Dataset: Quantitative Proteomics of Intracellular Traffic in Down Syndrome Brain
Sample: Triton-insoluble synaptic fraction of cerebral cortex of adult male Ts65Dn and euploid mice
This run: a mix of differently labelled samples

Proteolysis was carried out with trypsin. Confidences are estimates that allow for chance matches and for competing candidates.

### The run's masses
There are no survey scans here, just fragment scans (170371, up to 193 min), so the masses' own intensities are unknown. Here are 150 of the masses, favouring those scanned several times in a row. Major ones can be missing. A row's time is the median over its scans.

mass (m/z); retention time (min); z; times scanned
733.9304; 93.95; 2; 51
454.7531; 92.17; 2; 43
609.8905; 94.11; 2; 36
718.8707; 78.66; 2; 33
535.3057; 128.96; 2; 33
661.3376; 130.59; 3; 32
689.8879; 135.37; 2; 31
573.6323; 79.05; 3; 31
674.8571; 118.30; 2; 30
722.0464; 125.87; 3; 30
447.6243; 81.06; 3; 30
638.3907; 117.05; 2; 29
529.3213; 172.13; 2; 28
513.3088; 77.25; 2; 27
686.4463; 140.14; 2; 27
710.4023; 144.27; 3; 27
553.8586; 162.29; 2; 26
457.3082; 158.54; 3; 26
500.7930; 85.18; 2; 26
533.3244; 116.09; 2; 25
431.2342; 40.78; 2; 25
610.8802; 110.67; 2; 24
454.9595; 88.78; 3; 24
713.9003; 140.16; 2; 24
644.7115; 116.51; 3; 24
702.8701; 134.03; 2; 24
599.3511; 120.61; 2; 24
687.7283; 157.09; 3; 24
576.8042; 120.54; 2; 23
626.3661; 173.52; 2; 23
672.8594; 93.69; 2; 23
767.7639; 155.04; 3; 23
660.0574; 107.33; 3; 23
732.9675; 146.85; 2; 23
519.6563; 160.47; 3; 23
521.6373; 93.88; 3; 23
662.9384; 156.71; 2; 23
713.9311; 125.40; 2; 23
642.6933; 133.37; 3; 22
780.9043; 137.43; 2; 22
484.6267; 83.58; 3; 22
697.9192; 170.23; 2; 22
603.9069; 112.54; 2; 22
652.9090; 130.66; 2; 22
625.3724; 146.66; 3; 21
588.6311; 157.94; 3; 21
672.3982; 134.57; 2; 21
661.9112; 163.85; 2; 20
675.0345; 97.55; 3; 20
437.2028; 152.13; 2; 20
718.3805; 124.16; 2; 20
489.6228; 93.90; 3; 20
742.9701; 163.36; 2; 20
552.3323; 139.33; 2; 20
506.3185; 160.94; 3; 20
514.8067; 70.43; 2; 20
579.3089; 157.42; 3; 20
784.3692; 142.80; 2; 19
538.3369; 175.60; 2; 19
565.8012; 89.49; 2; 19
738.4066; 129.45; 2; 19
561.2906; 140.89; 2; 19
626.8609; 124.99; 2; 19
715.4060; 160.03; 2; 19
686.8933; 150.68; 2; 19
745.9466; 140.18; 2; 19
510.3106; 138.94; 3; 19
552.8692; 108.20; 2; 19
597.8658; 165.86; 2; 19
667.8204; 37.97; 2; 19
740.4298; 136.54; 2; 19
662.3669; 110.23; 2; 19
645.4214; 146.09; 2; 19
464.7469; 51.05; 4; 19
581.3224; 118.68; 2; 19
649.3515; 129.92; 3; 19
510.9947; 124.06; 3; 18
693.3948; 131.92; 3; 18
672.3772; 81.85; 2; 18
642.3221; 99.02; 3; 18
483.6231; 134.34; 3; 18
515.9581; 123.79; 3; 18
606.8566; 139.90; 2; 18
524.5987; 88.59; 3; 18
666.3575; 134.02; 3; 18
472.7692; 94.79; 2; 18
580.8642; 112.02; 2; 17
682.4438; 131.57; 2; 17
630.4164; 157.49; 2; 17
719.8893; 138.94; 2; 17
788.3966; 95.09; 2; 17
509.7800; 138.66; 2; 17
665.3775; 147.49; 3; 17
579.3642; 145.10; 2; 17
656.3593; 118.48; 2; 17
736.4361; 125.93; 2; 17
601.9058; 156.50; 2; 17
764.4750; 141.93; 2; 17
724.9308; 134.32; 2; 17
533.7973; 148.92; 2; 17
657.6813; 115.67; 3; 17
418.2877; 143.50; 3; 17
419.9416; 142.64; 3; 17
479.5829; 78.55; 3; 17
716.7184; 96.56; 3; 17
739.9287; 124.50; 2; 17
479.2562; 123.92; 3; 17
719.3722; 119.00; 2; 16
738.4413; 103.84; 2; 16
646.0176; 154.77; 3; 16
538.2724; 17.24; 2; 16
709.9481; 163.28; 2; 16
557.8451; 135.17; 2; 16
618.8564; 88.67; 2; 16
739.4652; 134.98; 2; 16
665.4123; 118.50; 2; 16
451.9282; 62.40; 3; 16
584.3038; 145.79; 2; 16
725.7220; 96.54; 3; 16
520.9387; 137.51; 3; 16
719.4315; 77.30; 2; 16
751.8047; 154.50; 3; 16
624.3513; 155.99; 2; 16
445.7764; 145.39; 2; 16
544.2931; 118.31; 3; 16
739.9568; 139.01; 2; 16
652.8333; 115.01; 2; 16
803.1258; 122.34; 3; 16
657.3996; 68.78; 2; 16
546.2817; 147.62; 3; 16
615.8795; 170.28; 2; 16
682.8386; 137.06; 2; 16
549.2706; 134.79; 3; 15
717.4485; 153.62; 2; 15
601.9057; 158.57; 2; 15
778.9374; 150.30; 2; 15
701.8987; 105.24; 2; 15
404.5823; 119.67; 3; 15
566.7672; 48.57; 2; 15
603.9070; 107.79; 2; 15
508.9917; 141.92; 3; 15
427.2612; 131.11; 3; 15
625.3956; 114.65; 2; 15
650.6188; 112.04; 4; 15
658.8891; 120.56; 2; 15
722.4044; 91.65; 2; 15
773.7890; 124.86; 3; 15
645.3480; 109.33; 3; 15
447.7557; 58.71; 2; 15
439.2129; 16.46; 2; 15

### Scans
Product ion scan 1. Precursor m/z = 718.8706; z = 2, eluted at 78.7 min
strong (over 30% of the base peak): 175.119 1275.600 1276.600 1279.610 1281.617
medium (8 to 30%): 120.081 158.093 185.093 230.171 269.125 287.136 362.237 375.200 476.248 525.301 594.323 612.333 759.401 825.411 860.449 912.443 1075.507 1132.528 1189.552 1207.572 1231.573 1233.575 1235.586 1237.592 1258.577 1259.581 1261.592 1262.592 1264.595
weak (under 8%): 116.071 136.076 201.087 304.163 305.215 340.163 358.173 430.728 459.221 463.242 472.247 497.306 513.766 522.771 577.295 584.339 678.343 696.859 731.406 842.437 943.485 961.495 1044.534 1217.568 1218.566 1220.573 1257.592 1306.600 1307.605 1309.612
Likeliest peptide: [+304.2071]-GYSFTTTAER
Probability: 0.99
Protein: Actin, cytoplasmic 2 (Actg1, P63260) (or a close relative)
Interpreted peaks: 175.119 y1+, 304.163 y2+, 375.200 y3+, 476.248 y4+, 577.295 y5+, 678.343 y6+, 825.411 y7+, 912.443 y8+, 1075.507 y9+, 362.237 b1+, 525.301 b2+, 612.333 b3+, 759.401 b4+, 860.449 b5+, 961.495 b6+, 158.093 y1-NH3+, 287.136 y2-NH3+, 358.173 y3-NH3+, 459.221 y4-NH3+, 594.323 b3-H2O+, 842.437 b5-H2O+, 943.485 b6-H2O+, 1044.534 b7-H2O+, 497.306 a2+, 584.339 a3+, 731.406 a4+, 120.081 imm. F, 136.076 imm. Y, 305.215 whole tag

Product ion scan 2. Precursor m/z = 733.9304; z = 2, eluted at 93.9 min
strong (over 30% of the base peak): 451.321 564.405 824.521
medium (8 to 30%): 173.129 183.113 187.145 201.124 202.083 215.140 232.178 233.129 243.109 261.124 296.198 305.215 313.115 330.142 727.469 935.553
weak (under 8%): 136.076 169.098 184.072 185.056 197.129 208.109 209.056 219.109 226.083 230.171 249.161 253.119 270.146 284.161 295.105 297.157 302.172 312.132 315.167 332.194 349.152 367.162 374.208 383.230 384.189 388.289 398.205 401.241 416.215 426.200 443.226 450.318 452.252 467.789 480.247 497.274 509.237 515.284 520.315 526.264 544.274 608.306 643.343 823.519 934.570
Likeliest peptide: VTLSNQPYIK[+304.2071]
Probability: 0.99
Protein: Thy-1 membrane glycoprotein (Thy1, P01831)
Interpreted peaks: 451.321 y1+, 564.405 y2+, 727.469 y3+, 824.521 y4+, 201.124 b2+, 401.241 b4+, 515.284 b5+, 643.343 b6+, 935.553 y5-NH3+, 183.113 b2-H2O+, 296.198 b3-H2O+, 383.230 b4-H2O+, 497.274 b5-H2O+, 173.129 a2+, 184.072 int(SN-H2O), 187.145 int(TL-CO), 197.129 int(TL-H2O), 202.083 int(SN), 215.140 int(TL), 233.129 int(PY-CO), 243.109 int(NQ), 261.124 int(PY), 284.161 int(TLS-H2O), 297.157 int(LSN-H2O), 302.172 int(TLS), 312.132 int(SNQ-H2O), 315.167 int(LSN), 330.142 int(SNQ), 374.208 int(PYI), 416.215 int(TLSN), 443.226 int(LSNQ), 136.076 imm. Y, 305.215 whole tag

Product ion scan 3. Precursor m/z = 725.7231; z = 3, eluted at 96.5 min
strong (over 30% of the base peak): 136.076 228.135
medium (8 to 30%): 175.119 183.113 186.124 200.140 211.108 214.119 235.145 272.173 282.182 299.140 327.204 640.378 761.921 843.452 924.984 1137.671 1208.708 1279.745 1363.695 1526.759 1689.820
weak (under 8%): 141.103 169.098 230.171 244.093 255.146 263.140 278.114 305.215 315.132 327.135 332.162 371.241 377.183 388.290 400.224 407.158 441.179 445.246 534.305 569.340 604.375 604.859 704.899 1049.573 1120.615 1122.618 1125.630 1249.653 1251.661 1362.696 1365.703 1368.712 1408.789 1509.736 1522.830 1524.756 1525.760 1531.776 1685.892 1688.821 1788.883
Likeliest peptide: INVYYNEAAGNK[+304.2071]YVPR
Probability: 0.99
Protein: Tubulin beta-2A chain (Tubb2a, Q7TMM9)
Interpreted peaks: 175.119 y1+, 272.173 y2+, 371.241 y3+, 186.124 y3++, 534.305 y4+, 1137.671 y7+, 569.340 y7++, 1208.708 y8+, 604.859 y8++, 1279.745 y9+, 640.378 y9++, 1408.789 y10+, 704.899 y10++, 1522.830 y11+, 761.921 y11++, 1685.892 y12+, 843.452 y12++, 924.984 y13++, 228.135 b2+, 327.204 b3+, 255.146 y2-NH3+, 211.108 b2-NH3+, 200.140 a2+, 214.119 int(NV), 235.145 int(VY-CO), 244.093 int(NE), 263.140 int(VY), 278.114 int(YN), 299.140 int(YY-CO), 315.132 int(NEA), 327.135 int(YY), 377.183 int(NVY), 407.158 int(YNE), 441.179 int(YYN), 604.375 int(GNK[+304.2071]), 136.076 imm. Y, 305.215 whole tag

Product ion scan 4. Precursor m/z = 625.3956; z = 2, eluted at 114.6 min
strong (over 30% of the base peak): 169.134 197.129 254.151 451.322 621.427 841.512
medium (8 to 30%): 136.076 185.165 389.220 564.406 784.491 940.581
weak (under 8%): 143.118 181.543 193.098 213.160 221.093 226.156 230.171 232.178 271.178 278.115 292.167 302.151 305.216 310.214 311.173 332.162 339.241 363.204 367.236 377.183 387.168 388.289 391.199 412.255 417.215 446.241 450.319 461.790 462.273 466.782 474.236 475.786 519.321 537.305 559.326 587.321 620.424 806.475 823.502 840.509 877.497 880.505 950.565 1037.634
Likeliest peptide: LVPVGYGIK[+304.2071]
Probability: 0.99
Protein: Elongation factor 1-beta (Eef1b, O70251)
Interpreted peaks: 451.322 y1+, 564.406 y2+, 621.427 y3+, 784.491 y4+, 841.512 y5+, 940.581 y6+, 1037.634 y7+, 519.321 y7++, 213.160 b2+, 310.214 b3+, 185.165 a2+, 169.134 int(VP-CO), 193.098 int(GY-CO), 197.129 int(VP), 221.093 int(GY), 254.151 int(PVG), 278.115 int(GYG), 377.183 int(VGYG), 391.199 int(GYGI), 417.215 int(PVGY), 474.236 int(PVGYG), 587.321 int(PVGYGI), 136.076 imm. Y, 305.216 whole tag

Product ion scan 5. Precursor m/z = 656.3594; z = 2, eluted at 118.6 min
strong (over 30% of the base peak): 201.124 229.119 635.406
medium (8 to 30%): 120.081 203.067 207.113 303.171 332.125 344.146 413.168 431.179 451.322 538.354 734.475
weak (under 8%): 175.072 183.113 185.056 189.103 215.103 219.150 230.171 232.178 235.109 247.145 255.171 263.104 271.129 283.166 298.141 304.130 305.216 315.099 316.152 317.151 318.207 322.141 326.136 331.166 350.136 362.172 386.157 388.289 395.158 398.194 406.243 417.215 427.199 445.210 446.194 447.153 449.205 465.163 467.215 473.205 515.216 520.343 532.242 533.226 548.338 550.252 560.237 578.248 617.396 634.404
Likeliest peptide: DIDSFVPSK[+304.2071]
Probability: 0.99
Protein: Dihydrolipoyllysine-residue acetyltransferase component of pyruvate dehydrogenase complex, mitochondrial (Dlat, Q8BMF4)
Interpreted peaks: 451.322 y1+, 538.354 y2+, 635.406 y3+, 734.475 y4+, 229.119 b2+, 344.146 b3+, 431.179 b4+, 578.248 b5+, 520.343 y2-H2O+, 617.396 y3-H2O+, 326.136 b3-H2O+, 413.168 b4-H2O+, 560.237 b5-H2O+, 201.124 a2+, 316.152 a3+, 550.252 a5+, 175.072 int(DS-CO), 185.056 int(DS-H2O), 203.067 int(DS), 207.113 int(SF-CO), 219.150 int(FV-CO), 235.109 int(SF), 247.145 int(FV), 332.125 int(DSF-H2O), 350.136 int(DSF), 449.205 int(DSFV), 120.081 imm. F, 305.216 whole tag

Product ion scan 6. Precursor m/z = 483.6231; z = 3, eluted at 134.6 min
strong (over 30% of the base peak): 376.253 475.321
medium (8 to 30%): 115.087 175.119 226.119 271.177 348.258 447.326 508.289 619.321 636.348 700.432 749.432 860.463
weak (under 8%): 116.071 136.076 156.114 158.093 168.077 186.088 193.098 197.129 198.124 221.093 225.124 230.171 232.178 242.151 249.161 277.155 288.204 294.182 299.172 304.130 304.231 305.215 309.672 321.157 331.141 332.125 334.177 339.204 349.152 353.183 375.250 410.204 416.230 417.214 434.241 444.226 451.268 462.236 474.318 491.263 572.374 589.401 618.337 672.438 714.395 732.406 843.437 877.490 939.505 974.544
Likeliest peptide: [+304.2071]-AVPQLQGYLR
Probability: 0.99
Protein: Large ribosomal subunit protein eL6 (Rpl6, P47911)
Interpreted peaks: 175.119 y1+, 288.204 y2+, 451.268 y3+, 508.289 y4+, 636.348 y5+, 749.432 y6+, 877.490 y7+, 974.544 y8+, 376.253 b1+, 475.321 b2+, 572.374 b3+, 700.432 b4+, 158.093 y1-NH3+, 271.177 y2-NH3+, 434.241 y3-NH3+, 491.263 y4-NH3+, 619.321 y5-NH3+, 732.406 y6-NH3+, 860.463 y7-NH3+, 348.258 a1+, 447.326 a2+, 672.438 a4+, 186.088 int(QG), 193.098 int(GY-CO), 197.129 int(VP), 198.124 int(PQ-CO), 221.093 int(GY), 226.119 int(PQ), 242.151 int(QL), 249.161 int(YL-CO), 277.155 int(YL), 299.172 int(LQG), 334.177 int(GYL), 339.204 int(PQL), 349.152 int(QGY), 462.236 int(LQGY), 136.076 imm. Y, 305.215 whole tag

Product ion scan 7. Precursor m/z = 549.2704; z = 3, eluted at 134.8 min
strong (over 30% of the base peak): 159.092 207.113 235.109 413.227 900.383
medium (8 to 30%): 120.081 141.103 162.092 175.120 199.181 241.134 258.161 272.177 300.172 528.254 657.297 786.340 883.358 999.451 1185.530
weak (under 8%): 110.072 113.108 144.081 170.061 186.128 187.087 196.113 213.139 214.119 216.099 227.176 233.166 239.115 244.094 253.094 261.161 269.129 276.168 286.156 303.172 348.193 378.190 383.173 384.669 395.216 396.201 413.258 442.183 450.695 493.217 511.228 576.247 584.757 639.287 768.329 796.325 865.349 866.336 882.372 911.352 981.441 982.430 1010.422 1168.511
Likeliest peptide: SFLIWVNEEDHTR
Probability: 0.99
Protein: Creatine kinase U-type, mitochondrial (Ckmt1, P30275)
Interpreted peaks: 175.120 y1+, 276.168 y2+, 413.227 y3+, 528.254 y4+, 657.297 y5+, 786.340 y6+, 900.383 y7+, 450.695 y7++, 999.451 y8+, 1185.530 y9+, 235.109 b2+, 348.193 b3+, 395.216 y3-H2O+, 396.201 y3-NH3+, 511.228 y4-NH3+, 639.287 y5-H2O+, 768.329 y6-H2O+, 384.669 y6-H2O++, 882.372 y7-H2O+, 883.358 y7-NH3+, 442.183 y7-NH3++, 981.441 y8-H2O+, 982.430 y8-NH3+, 1168.511 y9-NH3+, 584.757 y9-NH3++, 199.181 int(LI-CO), 214.119 int(VN), 216.099 int(NE-CO), 227.176 int(LI), 233.166 int(FL-CO), 239.115 int(HT), 244.094 int(NE), 253.094 int(DH), 258.161 int(WV-CO), 261.161 int(FL), 272.177 int(IW-CO), 286.156 int(WV), 300.172 int(IW), 413.258 int(LIW), 110.072 imm. H, 120.081 imm. F, 159.092 imm. W

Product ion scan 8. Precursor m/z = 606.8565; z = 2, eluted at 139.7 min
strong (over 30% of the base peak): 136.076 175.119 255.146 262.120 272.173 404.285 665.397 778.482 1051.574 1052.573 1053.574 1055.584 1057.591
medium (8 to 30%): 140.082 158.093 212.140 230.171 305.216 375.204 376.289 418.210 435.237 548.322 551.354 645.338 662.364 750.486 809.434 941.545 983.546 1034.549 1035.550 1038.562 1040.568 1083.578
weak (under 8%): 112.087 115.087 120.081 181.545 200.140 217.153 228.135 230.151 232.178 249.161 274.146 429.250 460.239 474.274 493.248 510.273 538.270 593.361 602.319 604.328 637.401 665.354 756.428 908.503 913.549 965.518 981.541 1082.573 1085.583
Likeliest peptide: [+304.2071]-VFNLYPR
Probability: 0.99
Protein: Dihydropyrimidinase-related protein 2 (Dpysl2, O08553)
Interpreted peaks: 175.119 y1+, 272.173 y2+, 435.237 y3+, 548.322 y4+, 662.364 y5+, 809.434 y6+, 404.285 b1+, 551.354 b2+, 665.397 b3+, 778.482 b4+, 941.545 b5+, 158.093 y1-NH3+, 255.146 y2-NH3+, 418.210 y3-NH3+, 645.338 y5-NH3+, 376.289 a1+, 637.401 a3+, 750.486 a4+, 913.549 a5+, 200.140 int(NL-CO), 228.135 int(NL), 262.120 int(FN), 375.204 int(FNL), 538.270 int(FNLY), 112.087 imm. R-NH3, 120.081 imm. F, 136.076 imm. Y, 305.216 whole tag

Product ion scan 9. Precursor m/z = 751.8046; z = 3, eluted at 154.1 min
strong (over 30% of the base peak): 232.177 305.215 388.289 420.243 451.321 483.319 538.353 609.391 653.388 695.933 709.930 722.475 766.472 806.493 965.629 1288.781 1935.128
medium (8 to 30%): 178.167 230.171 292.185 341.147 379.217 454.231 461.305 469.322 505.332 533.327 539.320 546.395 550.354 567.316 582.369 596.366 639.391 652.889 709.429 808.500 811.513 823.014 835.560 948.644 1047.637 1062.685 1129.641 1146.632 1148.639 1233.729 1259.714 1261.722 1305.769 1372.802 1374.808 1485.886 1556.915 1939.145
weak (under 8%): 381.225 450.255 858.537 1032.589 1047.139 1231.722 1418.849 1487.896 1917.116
Likeliest peptide: [+304.2071]-DLK[+304.2071]PENLLLASK[+304.2071]
Probability: 0.99
Protein: Calcium/calmodulin-dependent protein kinase type II subunit alpha (Camk2a, P11798) (or a close relative)
Interpreted peaks: 451.321 y1+, 538.353 y2+, 609.391 y3+, 722.475 y4+, 835.560 y5+, 948.644 y6+, 1288.781 y9+, 420.243 b1+, 533.327 b2+, 965.629 b3+, 483.319 b3++, 1062.685 b4+, 596.366 b5++, 1305.769 b6+, 653.388 b6++, 1418.849 b7+, 709.930 b7++, 766.472 b8++, 823.014 b9++, 858.537 b10++, 505.332 a2+, 341.147 int(PEN), 454.231 int(PENL), 546.395 int(LK[+304.2071]), 567.316 int(PENLL), 305.215 whole tag

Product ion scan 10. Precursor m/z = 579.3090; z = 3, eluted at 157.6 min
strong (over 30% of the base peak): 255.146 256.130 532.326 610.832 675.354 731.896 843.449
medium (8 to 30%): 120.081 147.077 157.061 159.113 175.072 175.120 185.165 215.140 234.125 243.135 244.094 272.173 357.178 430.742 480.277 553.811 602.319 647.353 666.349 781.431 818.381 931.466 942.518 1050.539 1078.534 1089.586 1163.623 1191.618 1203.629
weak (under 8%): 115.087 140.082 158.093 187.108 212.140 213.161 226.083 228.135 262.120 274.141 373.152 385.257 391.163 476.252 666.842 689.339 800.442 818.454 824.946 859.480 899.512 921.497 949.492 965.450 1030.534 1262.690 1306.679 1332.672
Likeliest peptide: SSVLENFVGRDFLPR
Probability: 0.99
Protein: Dynamin-1 (Dnm1, P39053) (or a close relative)
Interpreted peaks: 175.120 y1+, 272.173 y2+, 385.257 y3+, 532.326 y4+, 647.353 y5+, 430.742 y7++, 480.277 y8++, 553.811 y9++, 610.832 y10++, 675.354 y11++, 731.896 y12++, 781.431 y13++, 824.946 y14++, 175.072 b2+, 274.141 b3+, 158.093 y1-NH3+, 255.146 y2-NH3+, 843.449 y7-NH3+, 942.518 y8-NH3+, 1203.629 y10-NH3+, 602.319 y10-NH3++, 1332.672 y11-NH3+, 666.349 y11-H2O++, 666.842 y11-NH3++, 157.061 b2-H2O+, 256.130 b3-H2O+, 147.077 a2+, 159.113 int(SV-CO), 185.165 int(VL-CO), 187.108 int(SV), 213.161 int(VL), 215.140 int(LE-CO), 226.083 int(EN-H2O), 234.125 int(NF-CO), 243.135 int(LE), 244.094 int(EN), 262.120 int(NF), 357.178 int(LEN), 373.152 int(ENF-H2O), 391.163 int(ENF), 120.081 imm. F

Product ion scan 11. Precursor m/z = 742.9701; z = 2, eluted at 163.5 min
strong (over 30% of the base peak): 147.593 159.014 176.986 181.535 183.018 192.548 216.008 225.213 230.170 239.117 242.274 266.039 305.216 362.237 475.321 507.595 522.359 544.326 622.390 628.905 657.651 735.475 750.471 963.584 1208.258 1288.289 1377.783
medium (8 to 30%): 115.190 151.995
Likeliest peptide: [+304.2071]-GLFIIDAK[+304.2071]
Probability: 0.99
Protein: Peroxiredoxin-2 (Prdx2, Q61171)
Interpreted peaks: 522.359 y2+, 750.471 y4+, 362.237 b1+, 475.321 b2+, 622.390 b3+, 735.475 b4+, 963.584 b6+, 305.216 whole tag

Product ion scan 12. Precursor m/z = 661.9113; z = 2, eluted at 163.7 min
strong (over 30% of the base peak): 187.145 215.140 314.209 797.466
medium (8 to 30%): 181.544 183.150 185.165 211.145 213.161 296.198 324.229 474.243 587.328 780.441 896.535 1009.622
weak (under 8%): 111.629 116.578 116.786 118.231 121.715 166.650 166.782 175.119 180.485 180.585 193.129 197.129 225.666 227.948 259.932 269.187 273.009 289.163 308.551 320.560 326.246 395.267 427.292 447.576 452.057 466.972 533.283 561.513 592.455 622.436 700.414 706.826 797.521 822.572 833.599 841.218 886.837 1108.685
Likeliest peptide: TLVLVPLLANNR
Probability: 0.99
Protein: S-arrestin (Sag, P20443)
Interpreted peaks: 175.119 y1+, 289.163 y2+, 474.243 y4+, 587.328 y5+, 700.414 y6+, 797.466 y7+, 896.535 y8+, 1009.622 y9+, 1108.685 y10+, 215.140 b2+, 314.209 b3+, 427.292 b4+, 780.441 y7-NH3+, 197.129 b2-H2O+, 296.198 b3-H2O+, 187.145 a2+, 183.150 int(PL-CO), 185.165 int(LV-CO), 211.145 int(PL), 213.161 int(LV), 324.229 int(PLL), 326.246 int(LVL), 395.267 int(PLLA)

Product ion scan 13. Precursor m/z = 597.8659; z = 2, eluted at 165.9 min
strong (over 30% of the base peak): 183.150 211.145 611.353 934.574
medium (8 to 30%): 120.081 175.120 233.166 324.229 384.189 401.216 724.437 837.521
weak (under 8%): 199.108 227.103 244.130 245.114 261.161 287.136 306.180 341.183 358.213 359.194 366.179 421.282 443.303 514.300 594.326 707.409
Likeliest peptide: FIPLIPIPER
Probability: 0.99
Protein: Contactin-1 (Cntn1, P12960)
Interpreted peaks: 175.120 y1+, 401.216 y3+, 514.300 y4+, 611.353 y5+, 306.180 y5++, 724.437 y6+, 837.521 y7+, 934.574 y8+, 261.161 b2+, 358.213 b3+, 287.136 y2-NH3+, 384.189 y3-NH3+, 594.326 y5-NH3+, 707.409 y6-NH3+, 233.166 a2+, 183.150 int(IP-CO), 199.108 int(PE-CO), 211.145 int(IP), 227.103 int(PE), 324.229 int(IPL), 421.282 int(PLIP), 120.081 imm. F

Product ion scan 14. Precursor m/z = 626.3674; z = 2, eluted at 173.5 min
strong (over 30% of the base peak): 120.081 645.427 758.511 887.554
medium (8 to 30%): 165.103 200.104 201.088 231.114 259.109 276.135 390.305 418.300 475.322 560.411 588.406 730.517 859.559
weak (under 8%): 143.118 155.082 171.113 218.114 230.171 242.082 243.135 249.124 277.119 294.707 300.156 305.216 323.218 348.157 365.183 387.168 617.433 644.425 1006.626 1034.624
Likeliest peptide: [+304.2071]-LGLGLEFQA
Probability: 0.99
Protein: Non-selective voltage-gated ion channel VDAC1 (Vdac1, Q60932)
Interpreted peaks: 218.114 y2+, 365.183 y3+, 418.300 b1+, 475.322 b2+, 588.406 b3+, 645.427 b4+, 758.511 b5+, 887.554 b6+, 1034.624 b7+, 200.104 y2-H2O+, 201.088 y2-NH3+, 348.157 y3-NH3+, 390.305 a1+, 560.411 a3+, 617.433 a4+, 730.517 a5+, 859.559 a6+, 1006.626 a7+, 143.118 int(GL-CO), 171.113 int(GL), 243.135 int(LE), 249.124 int(EF-CO), 259.109 int(EF-H2O), 276.135 int(FQ), 277.119 int(EF), 300.156 int(GLE), 120.081 imm. F, 305.216 whole tag

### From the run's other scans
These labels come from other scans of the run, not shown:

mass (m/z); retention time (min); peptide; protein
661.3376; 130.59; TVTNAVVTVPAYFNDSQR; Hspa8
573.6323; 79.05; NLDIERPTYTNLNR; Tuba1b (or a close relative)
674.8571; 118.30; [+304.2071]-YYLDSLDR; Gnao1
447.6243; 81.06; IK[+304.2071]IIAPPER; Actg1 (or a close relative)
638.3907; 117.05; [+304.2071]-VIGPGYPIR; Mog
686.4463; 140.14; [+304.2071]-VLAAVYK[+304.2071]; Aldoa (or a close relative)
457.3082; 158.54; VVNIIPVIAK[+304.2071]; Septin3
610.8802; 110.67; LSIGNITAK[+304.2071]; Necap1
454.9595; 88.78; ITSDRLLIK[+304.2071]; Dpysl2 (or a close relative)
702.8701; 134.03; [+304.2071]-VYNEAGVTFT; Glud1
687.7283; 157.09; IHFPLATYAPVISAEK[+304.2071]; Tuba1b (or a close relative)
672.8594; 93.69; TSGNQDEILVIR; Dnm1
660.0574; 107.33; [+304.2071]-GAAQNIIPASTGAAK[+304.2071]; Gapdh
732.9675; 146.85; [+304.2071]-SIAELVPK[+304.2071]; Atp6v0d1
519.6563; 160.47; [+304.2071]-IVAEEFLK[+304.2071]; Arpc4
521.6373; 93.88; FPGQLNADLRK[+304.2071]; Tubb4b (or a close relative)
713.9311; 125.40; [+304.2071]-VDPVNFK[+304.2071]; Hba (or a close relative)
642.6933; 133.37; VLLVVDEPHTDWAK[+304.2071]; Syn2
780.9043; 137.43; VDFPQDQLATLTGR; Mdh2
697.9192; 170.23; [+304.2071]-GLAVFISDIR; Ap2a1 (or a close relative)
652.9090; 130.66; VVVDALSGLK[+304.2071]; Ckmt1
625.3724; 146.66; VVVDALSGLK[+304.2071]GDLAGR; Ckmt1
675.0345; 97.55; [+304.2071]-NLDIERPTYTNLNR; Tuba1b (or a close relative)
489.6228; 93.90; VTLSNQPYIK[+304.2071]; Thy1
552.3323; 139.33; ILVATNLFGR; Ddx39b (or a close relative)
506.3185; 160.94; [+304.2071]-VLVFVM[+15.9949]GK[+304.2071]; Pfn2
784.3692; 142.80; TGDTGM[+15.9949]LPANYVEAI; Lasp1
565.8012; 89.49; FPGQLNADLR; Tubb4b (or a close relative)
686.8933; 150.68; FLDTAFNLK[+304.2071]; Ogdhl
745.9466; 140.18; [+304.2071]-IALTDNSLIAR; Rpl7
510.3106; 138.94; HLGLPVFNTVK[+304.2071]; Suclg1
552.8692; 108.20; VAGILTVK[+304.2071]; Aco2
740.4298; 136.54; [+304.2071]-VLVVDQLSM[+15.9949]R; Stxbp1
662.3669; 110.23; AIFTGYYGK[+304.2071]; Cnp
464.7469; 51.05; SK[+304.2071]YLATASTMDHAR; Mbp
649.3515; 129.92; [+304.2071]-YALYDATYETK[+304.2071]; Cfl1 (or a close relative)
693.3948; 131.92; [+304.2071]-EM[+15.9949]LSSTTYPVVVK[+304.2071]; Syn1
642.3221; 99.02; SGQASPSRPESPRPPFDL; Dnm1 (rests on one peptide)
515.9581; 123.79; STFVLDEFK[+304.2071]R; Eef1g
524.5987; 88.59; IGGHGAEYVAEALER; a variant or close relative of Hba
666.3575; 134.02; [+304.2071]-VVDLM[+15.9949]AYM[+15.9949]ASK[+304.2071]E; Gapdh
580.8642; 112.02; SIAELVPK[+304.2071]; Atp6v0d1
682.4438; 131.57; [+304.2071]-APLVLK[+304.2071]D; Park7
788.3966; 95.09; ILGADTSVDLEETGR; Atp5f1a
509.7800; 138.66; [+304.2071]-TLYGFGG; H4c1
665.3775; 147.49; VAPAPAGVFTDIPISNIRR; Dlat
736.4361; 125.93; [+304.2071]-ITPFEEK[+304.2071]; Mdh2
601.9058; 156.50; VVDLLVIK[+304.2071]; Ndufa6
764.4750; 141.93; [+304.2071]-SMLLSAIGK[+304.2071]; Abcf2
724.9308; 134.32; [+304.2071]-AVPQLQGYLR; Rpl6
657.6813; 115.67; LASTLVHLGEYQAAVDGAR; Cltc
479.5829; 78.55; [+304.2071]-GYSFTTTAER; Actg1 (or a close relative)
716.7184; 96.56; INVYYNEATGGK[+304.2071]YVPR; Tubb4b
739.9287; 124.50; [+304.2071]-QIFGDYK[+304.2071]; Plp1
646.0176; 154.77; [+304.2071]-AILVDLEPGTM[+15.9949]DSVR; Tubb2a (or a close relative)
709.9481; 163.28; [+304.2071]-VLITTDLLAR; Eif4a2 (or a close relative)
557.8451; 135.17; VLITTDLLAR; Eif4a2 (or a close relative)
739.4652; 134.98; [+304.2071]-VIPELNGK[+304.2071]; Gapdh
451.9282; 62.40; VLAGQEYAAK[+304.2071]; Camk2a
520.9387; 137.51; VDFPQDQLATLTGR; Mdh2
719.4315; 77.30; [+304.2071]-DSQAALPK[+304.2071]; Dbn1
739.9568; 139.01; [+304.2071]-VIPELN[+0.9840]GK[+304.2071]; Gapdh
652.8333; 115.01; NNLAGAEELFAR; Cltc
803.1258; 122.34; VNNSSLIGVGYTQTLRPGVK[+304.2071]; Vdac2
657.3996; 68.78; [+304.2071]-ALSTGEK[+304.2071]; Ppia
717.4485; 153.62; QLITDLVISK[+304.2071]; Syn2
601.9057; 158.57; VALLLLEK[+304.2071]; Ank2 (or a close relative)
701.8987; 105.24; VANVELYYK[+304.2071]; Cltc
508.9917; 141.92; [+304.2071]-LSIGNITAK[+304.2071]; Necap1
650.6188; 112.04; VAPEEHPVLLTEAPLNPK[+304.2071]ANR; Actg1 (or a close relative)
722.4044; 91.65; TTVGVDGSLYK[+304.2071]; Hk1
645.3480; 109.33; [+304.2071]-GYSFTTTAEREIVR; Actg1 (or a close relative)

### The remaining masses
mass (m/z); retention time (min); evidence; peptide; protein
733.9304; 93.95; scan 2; VTLSNQPYIK[+304.2071]; Thy1
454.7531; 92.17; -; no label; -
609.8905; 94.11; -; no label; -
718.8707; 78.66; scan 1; [+304.2071]-GYSFTTTAER; Actg1 (or a close relative)
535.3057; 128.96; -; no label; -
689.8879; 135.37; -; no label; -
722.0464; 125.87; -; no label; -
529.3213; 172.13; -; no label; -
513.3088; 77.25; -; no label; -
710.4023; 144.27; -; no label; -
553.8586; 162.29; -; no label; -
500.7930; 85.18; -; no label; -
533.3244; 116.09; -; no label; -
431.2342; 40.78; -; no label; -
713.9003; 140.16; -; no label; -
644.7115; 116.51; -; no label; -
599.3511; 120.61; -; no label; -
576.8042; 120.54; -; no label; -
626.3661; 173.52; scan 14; [+304.2071]-LGLGLEFQA; Vdac1
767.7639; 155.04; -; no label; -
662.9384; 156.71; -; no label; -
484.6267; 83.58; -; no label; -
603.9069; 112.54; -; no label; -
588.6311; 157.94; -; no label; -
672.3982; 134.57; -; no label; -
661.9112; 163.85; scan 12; TLVLVPLLANNR; Sag
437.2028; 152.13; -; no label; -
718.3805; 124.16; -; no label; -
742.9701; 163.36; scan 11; [+304.2071]-GLFIIDAK[+304.2071]; Prdx2
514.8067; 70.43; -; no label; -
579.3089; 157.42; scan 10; SSVLENFVGRDFLPR; Dnm1 (or a close relative)
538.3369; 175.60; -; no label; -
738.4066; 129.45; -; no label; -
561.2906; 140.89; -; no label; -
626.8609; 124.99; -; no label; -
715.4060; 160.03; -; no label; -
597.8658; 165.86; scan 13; FIPLIPIPER; Cntn1
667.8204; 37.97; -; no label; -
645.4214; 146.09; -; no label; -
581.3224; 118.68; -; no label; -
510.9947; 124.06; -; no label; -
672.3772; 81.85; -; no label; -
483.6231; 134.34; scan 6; [+304.2071]-AVPQLQGYLR; Rpl6
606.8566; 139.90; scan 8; [+304.2071]-VFNLYPR; Dpysl2
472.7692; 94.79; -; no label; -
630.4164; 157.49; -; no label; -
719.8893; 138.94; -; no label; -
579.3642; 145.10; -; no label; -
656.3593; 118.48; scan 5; DIDSFVPSK[+304.2071]; Dlat
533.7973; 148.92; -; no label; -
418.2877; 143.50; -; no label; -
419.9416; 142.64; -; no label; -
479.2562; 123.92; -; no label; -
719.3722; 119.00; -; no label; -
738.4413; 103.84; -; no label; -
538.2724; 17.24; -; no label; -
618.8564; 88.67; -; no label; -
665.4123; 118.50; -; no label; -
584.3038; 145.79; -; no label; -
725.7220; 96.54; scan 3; INVYYNEAAGNK[+304.2071]YVPR; Tubb2a
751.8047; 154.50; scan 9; [+304.2071]-DLK[+304.2071]PENLLLASK[+304.2071]; Camk2a (or a close relative)
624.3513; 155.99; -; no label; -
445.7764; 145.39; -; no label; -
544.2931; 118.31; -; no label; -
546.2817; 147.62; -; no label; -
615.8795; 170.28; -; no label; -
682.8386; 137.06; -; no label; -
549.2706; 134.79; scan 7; SFLIWVNEEDHTR; Ckmt1
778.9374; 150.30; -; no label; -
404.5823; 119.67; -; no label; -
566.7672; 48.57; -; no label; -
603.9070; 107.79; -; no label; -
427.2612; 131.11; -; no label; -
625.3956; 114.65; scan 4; LVPVGYGIK[+304.2071]; Eef1b
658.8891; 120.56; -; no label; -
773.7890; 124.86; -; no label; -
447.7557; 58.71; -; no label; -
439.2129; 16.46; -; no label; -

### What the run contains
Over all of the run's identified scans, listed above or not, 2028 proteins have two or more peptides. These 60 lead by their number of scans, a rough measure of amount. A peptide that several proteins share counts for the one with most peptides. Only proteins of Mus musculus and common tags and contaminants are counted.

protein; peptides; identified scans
Actin, cytoplasmic 2 (Actg1, P63260) (or a close relative); 29; 886
Dynamin-1 (Dnm1, P39053); 58; 652
Hexokinase-1 (Hk1, P17710); 48; 444
Clathrin heavy chain 1 (Cltc, Q68FD5); 47; 399
Myelin basic protein (Mbp, P04370); 14; 395
Tubulin beta-4B chain (Tubb4b, P68372); 23; 387
Septin-11 (Septin11, Q8C1B7); 15; 386
ATP synthase F(1) complex subunit alpha, mitochondrial (Atp5f1a, Q03265); 39; 374
Spectrin beta chain, non-erythrocytic 1 (Sptbn1, Q62261); 73; 352
Heat shock cognate 71 kDa protein (Hspa8, P63017); 30; 328
Calcium/calmodulin-dependent protein kinase type II subunit alpha (Camk2a, P11798); 20; 303
Synapsin-1 (Syn1, O88935); 28; 295
Fructose-bisphosphate aldolase A (Aldoa, P05064); 29; 294
Spectrin alpha chain, non-erythrocytic 1 (Sptan1, P16546); 64; 287
Creatine kinase U-type, mitochondrial (Ckmt1, P30275); 38; 282
ATP synthase F(1) complex catalytic subunit beta, mitochondrial (Atp5f1b, P56480); 22; 271
AP-2 complex subunit beta (Ap2b1, Q9DBG3); 34; 264
2',3'-cyclic-nucleotide 3'-phosphodiesterase (Cnp, P16330); 30; 261
Hemoglobin subunit alpha (Hba, P01942); 9; 258
Malate dehydrogenase, mitochondrial (Mdh2, P08249); 23; 237
Sodium/potassium-transporting ATPase subunit alpha-2 (Atp1a2, Q6PIE5); 32; 234
Trypsin (P00761, Sus scrofa), a common contaminant; 8; 230
Coronin-1A (Coro1a, O89053); 16; 217
Cytoplasmic dynein 1 heavy chain 1 (Dync1h1, Q9JHU4); 68; 216
Syntaxin-binding protein 1 (Stxbp1, O08599); 19; 216
AP-2 complex subunit alpha-1 (Ap2a1, P17426); 36; 212
Septin-5 (Septin5, Q9Z2Q6); 20; 210
Dihydrolipoyllysine-residue acetyltransferase component of pyruvate dehydrogenase complex, mitochondrial (Dlat, Q8BMF4); 18; 208
Microtubule-associated protein 1A (Map1a, Q9QYR6); 52; 204
Ankyrin-2 (Ank2, Q8C8R3); 60; 201
Citrate synthase, mitochondrial (Cs, Q9CZU6); 18; 198
ADP/ATP translocase 2 (Slc25a5, P51881); 21; 196
Amphiphysin (Amph, Q7TQF7); 20; 194
Microtubule-associated protein 2 (Map2, P20357); 40; 191
Tubulin alpha-1B chain (Tuba1b, P05213) (or a close relative); 18; 191
Microtubule-associated protein tau (Mapt, P10637); 23; 189
Methylglutaconyl-CoA hydratase, mitochondrial (Auh, Q9JLZ3); 17; 178
Protein bassoon (Bsn, O88737); 58; 177
Keratin, type II cytoskeletal 1 (KRT1, P04264, Homo sapiens), a common contaminant; 27; 177
Dihydropyrimidinase-related protein 2 (Dpysl2, O08553); 22; 177
Elongation factor 1-alpha 2 (Eef1a2, P62631); 20; 176
Pyruvate dehydrogenase E1 component subunit alpha, somatic form, mitochondrial (Pdha1, P35486); 25; 172
V-type proton ATPase subunit B, brain isoform (Atp6v1b2, P62814); 20; 159
Guanine nucleotide-binding protein G(o) subunit alpha (Gnao1, P18872); 14; 156
Spectrin beta chain (Sptbn2, Q68FG2); 60; 155
Glyceraldehyde-3-phosphate dehydrogenase (Gapdh, P16858); 16; 152
Synapsin-2 (Syn2, Q64332); 14; 149
V-type proton ATPase catalytic subunit A (Atp6v1a, P50516); 17; 147
Endophilin-A1 (Sh3gl2, Q62420); 12; 143
Keratin, type I cytoskeletal 9 (KRT9, P35527, Homo sapiens), a common contaminant; 17; 140
Plectin (Plec, Q9QXS1); 70; 139
Tenascin-R (Tnr, Q8BYI9); 23; 139
Non-selective voltage-gated ion channel VDAC1 (Vdac1, Q60932); 16; 129
60 kDa heat shock protein, mitochondrial (Hspd1, P63038); 20; 128
Pyruvate dehydrogenase E1 component subunit beta, mitochondrial (Pdhb, Q9D051); 11; 126
MICOS complex subunit Mic60 (Immt, Q8CAQ8); 33; 123
Contactin-1 (Cntn1, P12960); 23; 123
Neuronal-specific septin-3 (Septin3, Q9Z1S5); 14; 122
Mitochondrial import receptor subunit TOM70 (Tomm70, Q9CZW5); 13; 122
SRC kinase signaling inhibitor 1 (Srcin1, Q9QWI6); 45; 120